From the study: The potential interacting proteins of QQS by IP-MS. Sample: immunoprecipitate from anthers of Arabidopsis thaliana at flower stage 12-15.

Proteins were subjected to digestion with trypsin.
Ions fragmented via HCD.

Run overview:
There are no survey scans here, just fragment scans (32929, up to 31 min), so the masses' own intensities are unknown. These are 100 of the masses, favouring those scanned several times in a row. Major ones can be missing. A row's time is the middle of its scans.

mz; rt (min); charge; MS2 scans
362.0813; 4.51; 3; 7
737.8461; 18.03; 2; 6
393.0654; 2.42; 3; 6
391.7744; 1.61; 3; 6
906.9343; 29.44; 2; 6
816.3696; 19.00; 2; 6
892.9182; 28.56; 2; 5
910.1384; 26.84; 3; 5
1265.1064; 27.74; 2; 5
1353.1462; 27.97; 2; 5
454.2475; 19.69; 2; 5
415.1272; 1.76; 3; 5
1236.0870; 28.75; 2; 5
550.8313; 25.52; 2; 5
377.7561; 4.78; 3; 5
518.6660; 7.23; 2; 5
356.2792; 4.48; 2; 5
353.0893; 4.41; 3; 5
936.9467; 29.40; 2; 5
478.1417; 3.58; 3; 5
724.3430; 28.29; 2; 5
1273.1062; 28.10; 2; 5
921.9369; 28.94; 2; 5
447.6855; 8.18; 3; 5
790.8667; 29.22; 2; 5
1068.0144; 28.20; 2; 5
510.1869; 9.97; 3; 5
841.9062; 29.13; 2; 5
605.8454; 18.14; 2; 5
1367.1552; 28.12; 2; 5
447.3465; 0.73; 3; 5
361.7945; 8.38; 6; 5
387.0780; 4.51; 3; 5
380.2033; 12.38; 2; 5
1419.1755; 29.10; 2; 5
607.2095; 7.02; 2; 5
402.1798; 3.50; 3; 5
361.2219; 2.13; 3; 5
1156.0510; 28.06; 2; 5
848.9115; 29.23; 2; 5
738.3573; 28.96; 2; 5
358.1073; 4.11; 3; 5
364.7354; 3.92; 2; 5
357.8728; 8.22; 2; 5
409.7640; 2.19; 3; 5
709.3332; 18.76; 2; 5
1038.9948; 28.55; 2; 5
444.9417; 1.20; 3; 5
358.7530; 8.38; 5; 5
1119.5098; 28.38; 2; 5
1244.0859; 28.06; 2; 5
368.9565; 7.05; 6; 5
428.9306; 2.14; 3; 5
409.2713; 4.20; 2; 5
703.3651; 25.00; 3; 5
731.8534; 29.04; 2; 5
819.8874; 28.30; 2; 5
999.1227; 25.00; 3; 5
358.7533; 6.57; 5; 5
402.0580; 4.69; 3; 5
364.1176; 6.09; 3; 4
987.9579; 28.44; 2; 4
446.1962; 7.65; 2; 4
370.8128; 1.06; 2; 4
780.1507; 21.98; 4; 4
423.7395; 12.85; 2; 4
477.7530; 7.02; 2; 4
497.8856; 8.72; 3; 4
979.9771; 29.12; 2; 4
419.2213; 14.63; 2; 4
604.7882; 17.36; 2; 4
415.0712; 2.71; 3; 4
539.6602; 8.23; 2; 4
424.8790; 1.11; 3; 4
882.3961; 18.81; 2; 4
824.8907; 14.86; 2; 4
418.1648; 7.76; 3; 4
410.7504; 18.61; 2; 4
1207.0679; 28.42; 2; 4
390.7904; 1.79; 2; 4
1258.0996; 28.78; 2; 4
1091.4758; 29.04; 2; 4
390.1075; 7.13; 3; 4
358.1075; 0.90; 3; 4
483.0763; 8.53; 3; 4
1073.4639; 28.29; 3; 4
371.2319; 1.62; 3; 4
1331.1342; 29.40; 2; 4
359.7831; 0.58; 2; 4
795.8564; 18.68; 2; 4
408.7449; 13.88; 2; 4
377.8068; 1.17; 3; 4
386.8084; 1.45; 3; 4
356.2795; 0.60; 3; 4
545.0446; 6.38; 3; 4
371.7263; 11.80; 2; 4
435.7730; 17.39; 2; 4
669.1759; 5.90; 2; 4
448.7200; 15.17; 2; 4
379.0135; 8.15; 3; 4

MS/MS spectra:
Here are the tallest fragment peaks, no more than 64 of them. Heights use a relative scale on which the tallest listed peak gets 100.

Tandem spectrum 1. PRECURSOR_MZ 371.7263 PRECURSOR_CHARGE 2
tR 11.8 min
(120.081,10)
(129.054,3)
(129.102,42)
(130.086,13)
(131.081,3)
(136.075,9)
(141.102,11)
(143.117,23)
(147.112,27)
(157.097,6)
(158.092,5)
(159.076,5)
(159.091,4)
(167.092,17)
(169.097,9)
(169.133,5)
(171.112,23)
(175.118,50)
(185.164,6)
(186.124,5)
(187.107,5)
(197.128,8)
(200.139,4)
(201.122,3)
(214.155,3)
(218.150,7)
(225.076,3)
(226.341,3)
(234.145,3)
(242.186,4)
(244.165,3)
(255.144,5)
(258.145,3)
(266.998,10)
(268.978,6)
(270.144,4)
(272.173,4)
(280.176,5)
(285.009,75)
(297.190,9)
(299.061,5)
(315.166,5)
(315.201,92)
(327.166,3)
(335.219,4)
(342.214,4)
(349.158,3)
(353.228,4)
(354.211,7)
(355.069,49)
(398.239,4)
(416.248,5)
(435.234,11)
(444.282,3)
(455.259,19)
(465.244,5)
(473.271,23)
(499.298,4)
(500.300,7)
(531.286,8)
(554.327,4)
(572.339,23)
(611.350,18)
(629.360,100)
Likeliest peptide: IGVGTPAK [0.99]
What each peak is:
y1-H2O	129.102
y1-NH3	130.086
internal GT-CO	131.081
internal PA-CO	141.102
a2	143.117
y1	147.112
internal GV	157.097
internal GT	159.076
internal PA	169.097
b2	171.112
y2-H2O	200.139
y2-NH3	201.122
y2	218.150
a3	242.186
internal VGT	258.145
internal TPA	270.144
y3-H2O	297.190
internal GVGT	315.166
y3	315.201
internal GTPA	327.166
y4-H2O	398.239
y4	416.248
y5-H2O	455.259
y5	473.271
y6-H2O	554.327
y6	572.339
y7-H2O	611.350
y7	629.360

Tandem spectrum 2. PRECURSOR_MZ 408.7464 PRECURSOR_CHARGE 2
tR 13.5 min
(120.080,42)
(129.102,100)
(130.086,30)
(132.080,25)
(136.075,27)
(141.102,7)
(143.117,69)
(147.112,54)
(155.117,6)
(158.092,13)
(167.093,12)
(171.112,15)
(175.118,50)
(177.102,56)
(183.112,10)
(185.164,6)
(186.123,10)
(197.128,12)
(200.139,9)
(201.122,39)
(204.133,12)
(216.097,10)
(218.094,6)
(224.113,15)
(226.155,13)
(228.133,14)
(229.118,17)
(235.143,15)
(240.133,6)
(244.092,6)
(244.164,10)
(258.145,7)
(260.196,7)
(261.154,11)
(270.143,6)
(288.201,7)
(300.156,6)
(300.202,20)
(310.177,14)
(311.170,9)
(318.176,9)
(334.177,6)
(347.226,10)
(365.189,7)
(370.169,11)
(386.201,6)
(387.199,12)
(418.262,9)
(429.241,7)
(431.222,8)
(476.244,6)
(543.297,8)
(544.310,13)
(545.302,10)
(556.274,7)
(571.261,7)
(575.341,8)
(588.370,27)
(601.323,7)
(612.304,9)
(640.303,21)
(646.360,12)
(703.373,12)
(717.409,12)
Likeliest peptide: VEAVASIK [0.99]
What each peak is:
y1-H2O	129.102
y1-NH3	130.086
y1	147.112
a2	201.122
b2	229.118
internal VAS-H2O	240.133
internal VAS	258.145
y2	260.196
b3	300.156
y3	347.226
y4	418.262
y6	588.370
y7	717.409

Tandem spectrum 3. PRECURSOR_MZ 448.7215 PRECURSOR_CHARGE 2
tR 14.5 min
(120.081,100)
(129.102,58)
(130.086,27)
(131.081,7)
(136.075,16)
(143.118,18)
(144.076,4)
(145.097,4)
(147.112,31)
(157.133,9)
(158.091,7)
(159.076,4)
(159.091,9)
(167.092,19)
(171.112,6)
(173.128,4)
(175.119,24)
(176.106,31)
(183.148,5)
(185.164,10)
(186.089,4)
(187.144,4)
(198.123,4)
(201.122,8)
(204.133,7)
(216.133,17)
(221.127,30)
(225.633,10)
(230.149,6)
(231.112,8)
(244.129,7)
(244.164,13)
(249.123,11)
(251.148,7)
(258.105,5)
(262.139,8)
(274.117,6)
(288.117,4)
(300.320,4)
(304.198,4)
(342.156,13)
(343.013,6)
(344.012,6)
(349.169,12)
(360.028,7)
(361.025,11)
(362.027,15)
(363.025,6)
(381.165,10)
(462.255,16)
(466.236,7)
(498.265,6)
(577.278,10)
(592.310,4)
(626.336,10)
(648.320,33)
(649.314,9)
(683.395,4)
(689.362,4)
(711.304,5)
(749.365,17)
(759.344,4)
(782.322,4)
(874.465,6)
Likeliest peptide: FTADLSDK [0.99]
What each peak is:
imm(F)	120.081
y1-H2O	129.102
y1-NH3	130.086
y1	147.112
a2	221.127
b2-H2O	231.112
y2-H2O	244.129
b2	249.123
y2	262.139
internal TAD	288.117
y3	349.169
y4	462.255
y5	577.278
y6	648.320
y7	749.365

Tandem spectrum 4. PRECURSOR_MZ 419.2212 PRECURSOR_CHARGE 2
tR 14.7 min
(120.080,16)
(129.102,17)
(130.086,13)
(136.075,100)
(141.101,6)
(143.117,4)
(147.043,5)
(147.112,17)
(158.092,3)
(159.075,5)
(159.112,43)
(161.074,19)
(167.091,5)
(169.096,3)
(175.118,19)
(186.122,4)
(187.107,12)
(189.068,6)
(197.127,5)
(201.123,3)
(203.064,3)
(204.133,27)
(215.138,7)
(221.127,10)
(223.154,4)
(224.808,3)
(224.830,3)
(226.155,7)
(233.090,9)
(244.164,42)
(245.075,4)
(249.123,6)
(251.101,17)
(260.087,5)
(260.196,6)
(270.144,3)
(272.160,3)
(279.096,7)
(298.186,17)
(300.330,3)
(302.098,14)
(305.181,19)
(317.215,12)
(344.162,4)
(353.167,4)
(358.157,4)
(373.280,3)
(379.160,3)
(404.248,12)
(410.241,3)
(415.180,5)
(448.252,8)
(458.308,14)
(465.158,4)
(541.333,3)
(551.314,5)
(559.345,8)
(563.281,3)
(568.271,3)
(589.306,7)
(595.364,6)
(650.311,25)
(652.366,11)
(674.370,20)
Likeliest peptide: YDEILGK [0.95]
What each peak is:
y1-H2O	129.102
y1-NH3	130.086
imm(Y)	136.075
y1	147.112
y2-H2O	186.122
y2-NH3	187.107
y2	204.133
a2	251.101
b2	279.096
y3	317.215
internal DEI	358.157
y5-H2O	541.333
y5	559.345
y6	674.370

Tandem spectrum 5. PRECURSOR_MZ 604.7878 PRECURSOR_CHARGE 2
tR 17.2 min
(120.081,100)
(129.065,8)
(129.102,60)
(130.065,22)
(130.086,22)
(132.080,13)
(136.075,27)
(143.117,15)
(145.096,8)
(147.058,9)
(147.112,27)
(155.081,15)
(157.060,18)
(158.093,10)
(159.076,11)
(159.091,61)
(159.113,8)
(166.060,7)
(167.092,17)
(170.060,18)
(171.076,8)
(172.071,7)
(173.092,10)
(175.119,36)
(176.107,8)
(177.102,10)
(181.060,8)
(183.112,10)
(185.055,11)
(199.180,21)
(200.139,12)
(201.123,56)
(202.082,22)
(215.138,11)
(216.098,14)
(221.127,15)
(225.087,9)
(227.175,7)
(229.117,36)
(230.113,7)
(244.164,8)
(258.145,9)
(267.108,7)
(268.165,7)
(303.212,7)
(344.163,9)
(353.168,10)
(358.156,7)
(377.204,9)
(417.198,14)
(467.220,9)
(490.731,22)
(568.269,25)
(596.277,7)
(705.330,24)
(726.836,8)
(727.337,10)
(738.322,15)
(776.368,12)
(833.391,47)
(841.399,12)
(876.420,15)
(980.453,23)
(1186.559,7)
Likeliest peptide: DLFGAHTYER [0.99]
What each peak is:
imm(F)	120.081
internal GA	129.065
imm(Y)	136.075
y1-NH3	158.093
y1	175.119
a2	201.123
b2	229.117
y5-H2O++	344.163
y5++	353.168
y7++	417.198
y3	467.220
y8++	490.731
y4	568.269
p-NH3++	596.277
y5	705.330
y6	776.368
y7	833.391
y8	980.453

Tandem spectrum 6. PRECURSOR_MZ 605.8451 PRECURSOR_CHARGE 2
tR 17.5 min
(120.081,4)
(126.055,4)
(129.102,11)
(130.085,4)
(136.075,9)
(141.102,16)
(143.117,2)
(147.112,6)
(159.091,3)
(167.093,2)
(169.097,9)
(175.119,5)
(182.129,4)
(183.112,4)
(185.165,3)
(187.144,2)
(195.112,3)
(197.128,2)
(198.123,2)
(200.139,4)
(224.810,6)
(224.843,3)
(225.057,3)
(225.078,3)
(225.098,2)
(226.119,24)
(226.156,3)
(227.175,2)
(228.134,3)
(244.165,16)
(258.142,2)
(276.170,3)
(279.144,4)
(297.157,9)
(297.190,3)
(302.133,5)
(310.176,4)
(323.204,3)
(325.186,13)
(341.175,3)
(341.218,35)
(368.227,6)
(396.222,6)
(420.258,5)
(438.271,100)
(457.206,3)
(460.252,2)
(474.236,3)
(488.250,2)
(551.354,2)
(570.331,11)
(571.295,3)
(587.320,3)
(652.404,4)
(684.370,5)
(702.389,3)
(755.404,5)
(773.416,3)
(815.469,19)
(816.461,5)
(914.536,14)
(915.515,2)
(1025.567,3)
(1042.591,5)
Likeliest peptide: APQVYTIPPPK [0.99]
What each peak is:
y1-H2O	129.102
y1-NH3	130.085
imm(Y)	136.075
a2	141.102
y1	147.112
b2	169.097
internal PP	195.112
internal PQ-CO	198.123
internal QV-CO	200.139
internal PQ	226.119
y2-H2O	226.156
internal QV	228.134
y2	244.165
b3-H2O	279.144
b3	297.157
internal PQV	325.186
y3	341.218
a4	368.227
b4	396.222
y4-H2O	420.258
y4	438.271
internal PQVY	488.250
y5	551.354
y10++	570.331
y6	652.404
b7-H2O	755.404
b7	773.416
y7	815.469
y8	914.536
y9-NH3	1025.567
y9	1042.591

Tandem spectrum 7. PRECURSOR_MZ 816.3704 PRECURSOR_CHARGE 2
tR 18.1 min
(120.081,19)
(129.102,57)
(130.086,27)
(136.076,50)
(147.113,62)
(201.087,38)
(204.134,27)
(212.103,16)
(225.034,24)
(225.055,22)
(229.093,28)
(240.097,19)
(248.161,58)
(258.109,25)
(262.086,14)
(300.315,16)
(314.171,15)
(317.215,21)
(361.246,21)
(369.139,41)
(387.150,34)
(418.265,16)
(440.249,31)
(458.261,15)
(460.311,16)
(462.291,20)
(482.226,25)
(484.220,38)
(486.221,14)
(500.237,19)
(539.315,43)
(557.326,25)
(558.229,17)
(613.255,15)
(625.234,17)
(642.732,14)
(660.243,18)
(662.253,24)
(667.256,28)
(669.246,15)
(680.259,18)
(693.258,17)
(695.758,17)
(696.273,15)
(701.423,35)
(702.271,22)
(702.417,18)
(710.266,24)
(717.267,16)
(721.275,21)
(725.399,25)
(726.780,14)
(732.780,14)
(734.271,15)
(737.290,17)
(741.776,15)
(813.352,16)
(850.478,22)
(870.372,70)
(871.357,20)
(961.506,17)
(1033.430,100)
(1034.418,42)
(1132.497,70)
Likeliest peptide: EGAEIVYGAEEC[Propionamide]YK [0.75] or anything else [0.25]
What each peak is:
y1-H2O	129.102
y1-NH3	130.086
imm(Y)	136.076
y1	147.113
b3-H2O	240.097
b3	258.109
internal AEI	314.171
b4-H2O	369.139
b4	387.150
b5-H2O	482.226
y3	484.220
b5	500.237
y9-NH3++	558.229
y4	613.255
y6	813.352
y7	870.372
y8	1033.430
y9	1132.497

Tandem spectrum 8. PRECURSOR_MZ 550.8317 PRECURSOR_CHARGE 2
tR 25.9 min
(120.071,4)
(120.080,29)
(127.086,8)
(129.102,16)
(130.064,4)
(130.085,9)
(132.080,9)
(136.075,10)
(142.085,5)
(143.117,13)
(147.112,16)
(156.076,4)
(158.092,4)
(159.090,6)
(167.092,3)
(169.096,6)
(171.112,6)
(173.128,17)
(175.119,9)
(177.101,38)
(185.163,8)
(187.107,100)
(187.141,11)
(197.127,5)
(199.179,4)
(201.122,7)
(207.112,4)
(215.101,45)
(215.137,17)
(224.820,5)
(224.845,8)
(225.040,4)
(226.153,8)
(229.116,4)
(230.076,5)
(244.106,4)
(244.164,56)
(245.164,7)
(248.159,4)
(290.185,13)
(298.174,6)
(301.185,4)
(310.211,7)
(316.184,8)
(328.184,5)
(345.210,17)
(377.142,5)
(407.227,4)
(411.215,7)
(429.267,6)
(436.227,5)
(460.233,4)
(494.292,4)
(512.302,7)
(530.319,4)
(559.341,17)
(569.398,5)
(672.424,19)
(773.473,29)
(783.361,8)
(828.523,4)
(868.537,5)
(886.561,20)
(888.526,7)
Likeliest peptide: DVLTITLTPK [0.99]
What each peak is:
y1-H2O	129.102
y1-NH3	130.085
y1	147.112
a2	187.107
internal LT-H2O	197.127
b2	215.101
internal LT	215.137
y2-H2O	226.153
y2	244.164
internal TIT-H2O	298.174
internal TIT	316.184
b3	328.184
y3	345.210
internal LTIT	429.267
y5	559.341
y6	672.424
y7	773.473
y8-H2O	868.537
y8	886.561

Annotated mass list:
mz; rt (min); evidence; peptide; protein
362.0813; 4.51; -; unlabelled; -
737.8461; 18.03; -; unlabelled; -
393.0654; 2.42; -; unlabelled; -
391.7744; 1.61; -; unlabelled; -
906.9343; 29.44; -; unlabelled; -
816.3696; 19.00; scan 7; EGAEIVYGAEEC[Propionamide]YK (uncertain); T19F6.7, if the peptide is right
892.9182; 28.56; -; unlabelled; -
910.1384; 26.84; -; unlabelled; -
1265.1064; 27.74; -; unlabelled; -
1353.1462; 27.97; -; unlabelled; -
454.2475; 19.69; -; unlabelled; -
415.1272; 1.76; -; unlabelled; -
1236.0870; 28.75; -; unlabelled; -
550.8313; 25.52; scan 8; DVLTITLTPK; -
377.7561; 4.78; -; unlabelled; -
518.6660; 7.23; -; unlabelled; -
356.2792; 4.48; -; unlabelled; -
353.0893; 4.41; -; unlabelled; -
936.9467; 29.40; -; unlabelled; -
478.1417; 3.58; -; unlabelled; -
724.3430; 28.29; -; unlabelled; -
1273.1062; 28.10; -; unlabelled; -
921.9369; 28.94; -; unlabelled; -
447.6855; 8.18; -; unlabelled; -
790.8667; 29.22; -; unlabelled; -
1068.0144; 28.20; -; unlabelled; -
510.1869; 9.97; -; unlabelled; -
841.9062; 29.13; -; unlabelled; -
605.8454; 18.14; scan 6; APQVYTIPPPK; -
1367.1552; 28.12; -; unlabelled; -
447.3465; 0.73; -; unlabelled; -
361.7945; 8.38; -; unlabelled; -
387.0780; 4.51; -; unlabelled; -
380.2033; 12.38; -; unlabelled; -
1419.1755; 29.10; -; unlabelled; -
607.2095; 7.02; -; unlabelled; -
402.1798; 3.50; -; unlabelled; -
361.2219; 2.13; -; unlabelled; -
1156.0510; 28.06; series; likely a PEG-type polymer or detergent, in a series with steps of C2H4O; -
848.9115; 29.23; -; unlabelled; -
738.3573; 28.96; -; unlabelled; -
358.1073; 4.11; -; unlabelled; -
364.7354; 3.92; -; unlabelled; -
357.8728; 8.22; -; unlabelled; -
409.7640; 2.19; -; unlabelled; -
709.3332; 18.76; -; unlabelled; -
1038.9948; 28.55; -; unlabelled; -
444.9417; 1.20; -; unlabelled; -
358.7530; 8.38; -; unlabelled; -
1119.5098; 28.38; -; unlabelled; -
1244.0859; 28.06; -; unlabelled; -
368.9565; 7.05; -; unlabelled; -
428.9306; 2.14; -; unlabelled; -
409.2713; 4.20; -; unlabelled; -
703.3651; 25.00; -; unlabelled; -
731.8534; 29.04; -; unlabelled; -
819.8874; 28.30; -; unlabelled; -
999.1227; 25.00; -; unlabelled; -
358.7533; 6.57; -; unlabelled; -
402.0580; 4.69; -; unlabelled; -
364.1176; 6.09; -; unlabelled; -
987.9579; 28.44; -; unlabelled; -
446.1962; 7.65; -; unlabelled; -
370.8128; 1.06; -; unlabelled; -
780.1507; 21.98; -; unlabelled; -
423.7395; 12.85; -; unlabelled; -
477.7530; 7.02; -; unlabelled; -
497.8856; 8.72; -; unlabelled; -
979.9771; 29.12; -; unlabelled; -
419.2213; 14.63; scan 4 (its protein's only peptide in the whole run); YDEILGK; WNK2 (rests on one peptide)
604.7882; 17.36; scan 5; DLFGAHTYER; PGD1 (or a close relative)
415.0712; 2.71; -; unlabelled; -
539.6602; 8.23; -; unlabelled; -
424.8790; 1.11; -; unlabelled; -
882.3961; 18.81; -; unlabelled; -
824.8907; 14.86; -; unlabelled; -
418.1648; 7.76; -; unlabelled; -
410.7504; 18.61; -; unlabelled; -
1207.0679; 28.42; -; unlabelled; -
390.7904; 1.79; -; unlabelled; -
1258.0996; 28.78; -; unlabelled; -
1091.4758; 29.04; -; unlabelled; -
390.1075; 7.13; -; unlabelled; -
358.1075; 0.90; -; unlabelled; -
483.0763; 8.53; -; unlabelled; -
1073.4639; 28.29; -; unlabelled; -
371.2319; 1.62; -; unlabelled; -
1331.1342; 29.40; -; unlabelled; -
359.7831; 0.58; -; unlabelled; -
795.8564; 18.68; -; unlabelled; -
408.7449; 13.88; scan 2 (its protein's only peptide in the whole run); VEAVASIK; PAP12 (rests on one peptide)
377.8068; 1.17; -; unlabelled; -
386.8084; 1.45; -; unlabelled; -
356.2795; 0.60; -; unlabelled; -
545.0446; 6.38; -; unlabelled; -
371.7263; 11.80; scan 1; IGVGTPAK; ASPG1
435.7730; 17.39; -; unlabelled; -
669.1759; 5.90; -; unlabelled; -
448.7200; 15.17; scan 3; FTADLSDK; PGL3
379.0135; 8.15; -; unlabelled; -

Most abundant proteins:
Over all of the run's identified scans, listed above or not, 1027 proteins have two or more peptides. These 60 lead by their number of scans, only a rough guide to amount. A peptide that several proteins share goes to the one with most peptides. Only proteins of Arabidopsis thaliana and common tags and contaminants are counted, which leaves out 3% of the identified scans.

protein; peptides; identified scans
Ribulose bisphosphate carboxylase large chain (rbcL, O03042); 42; 97
Probable 2,3-bisphosphoglycerate-independent phosphoglycerate mutase 2 (PGM2, Q9M9K1); 36; 67
Nitrilase 1 (NIT1, P32961); 24; 62
Lipoxygenase 2, chloroplastic (LOX2, P38418); 43; 58
5-methyltetrahydropteroyltriglutamate--homocysteine methyltransferase 1 (MS1, O50008); 31; 49
Elongation factor 1-alpha 1 (A1, P0DH99); 26; 48
Eukaryotic initiation factor 4A-1 (EIF4A1, P41376); 25; 48
Glyceraldehyde-3-phosphate dehydrogenase GAPB, chloroplastic (GAPB, P25857); 25; 46
Clathrin heavy chain 2 (CHC2, Q0WLB5); 37; 45
Glyceraldehyde-3-phosphate dehydrogenase GAPC2, cytosolic (GAPC2, Q9FX54); 28; 44
Elongation factor 2 (LOS1, Q9ASR1); 31; 43
Ribulose bisphosphate carboxylase/oxygenase activase, chloroplastic (RCA, P10896); 26; 43
Chaperone protein ClpC1, chloroplastic (CLPC1, Q9FI56); 28; 39
Tubulin beta-3 chain (TUBB3, Q9ASR0); 22; 38
Catalase-3 (CAT3, Q42547); 20; 38
S-adenosylmethionine synthase 3 (METK3, Q9SJL8); 24; 37
Heat shock 70 kDa protein 1 (HSP70-1, P22953); 23; 36
Fructose-bisphosphate aldolase 8, cytosolic (FBA8, Q9LF98); 24; 35
Tubulin alpha-5 chain (TUBA5, B9DHQ0); 21; 35
Phosphoglycerate kinase 1, chloroplastic (PGK1, Q9LD57); 22; 34
L-ascorbate peroxidase 1, cytosolic (APX1, Q05431); 17; 34
Heat shock protein 90-3 (HSP90-3, P51818) (or a close relative); 26; 33
Keratin, type II cytoskeletal 1 (KRT1, P04264, Homo sapiens), a common contaminant; 24; 33
Adenosine kinase 1 (ADK1, Q9SF85); 17; 33
Phosphoserine aminotransferase 1, chloroplastic (PSAT1, Q96255); 19; 29
Glyceraldehyde-3-phosphate dehydrogenase GAPA1, chloroplastic (GAPA1, P25856); 14; 27
Tripeptidyl-peptidase 2 (TPP2, F4JVN6); 25; 26
Trifunctional UDP-glucose 4,6-dehydratase/UDP-4-keto-6-deoxy-D-glucose 3,5-epimerase/UDP-4-keto-L-rhamnose-reductase RHM1 (RHM1, Q9SYM5); 19; 26
Probable cinnamyl alcohol dehydrogenase 9 (CAD9, P42734); 16; 26
Actin-7 (ACT7, P53492); 15; 26
Vegetative storage protein 1 (VSP1, O49195); 9; 26
Keratin, type I cytoskeletal 10 (KRT10, P13645, Homo sapiens), a common contaminant; 19; 25
Glycine dehydrogenase (decarboxylating) 1, mitochondrial (GLDP1, Q94B78); 20; 24
Probable elongation factor 1-gamma 2 (At1g57720, Q9FVT2); 19; 24
hypothetical protein (AT9943_LOCUS19623, A0A7G2FBV7) (or a close relative); 16; 24
Probable voltage-gated potassium channel subunit beta (KAB1, O23016); 15; 24
Ribulose bisphosphate carboxylase small subunit 1A, chloroplastic (RBCS-1A, P10795); 13; 24
Malate dehydrogenase 1, cytoplasmic (MDH1, P93819); 16; 23
ATP synthase subunit alpha, chloroplastic (atpA, P56757); 16; 23
Glycolate oxidase 1 (GLO1, Q9LRR9); 16; 22
Coatomer subunit alpha-2 (At2g21390, Q9SJT9); 19; 21
Transketolase-1, chloroplastic (TKL-1, Q8RWV0); 18; 21
Endoplasmin homolog (HSP90-7, Q9STX5); 17; 21
Myrosinase 1 (TGG1, P37702); 14; 21
Chlorophyll a-b binding protein 2, chloroplastic (LHCB1.1, P0CJ48) (or a close relative); 9; 21
Coatomer subunit gamma (At4g34450, Q0WW26); 19; 20
Heat shock 70 kDa protein BIP1 (BIP1, Q9LKR3); 19; 20
Large ribosomal subunit protein uL3z (ARP1, P17094); 16; 20
UDP-glucose 6-dehydrogenase 2 (UGD2, Q9LIA8); 14; 20
ADP,ATP carrier protein 1, mitochondrial (AAC1, P31167); 12; 20
Long chain acyl-CoA synthetase 1 (LACS1, O22898); 16; 19
26S proteasome non-ATPase regulatory subunit 3 homolog A (RPN3A, Q9LNU4); 15; 19
Flavone 3'-O-methyltransferase 1 (OMT1, Q9FK25); 15; 19
ATP synthase subunit beta, chloroplastic (atpB, P19366); 14; 19
Sucrose synthase 1 (SUS1, P49040); 14; 19
Tubulin alpha-2 chain (TUBA2, B9DGT7); 6; 19
ATP-citrate synthase beta chain protein 1 (ACLB-1, Q9C522); 15; 18
Elongation factor Tu, chloroplastic (TUFA, P17745); 15; 18
Glutamine synthetase, chloroplastic/mitochondrial (GLN2, Q43127); 14; 18
Adenosylhomocysteinase 1 (SAHH1, O23255); 14; 18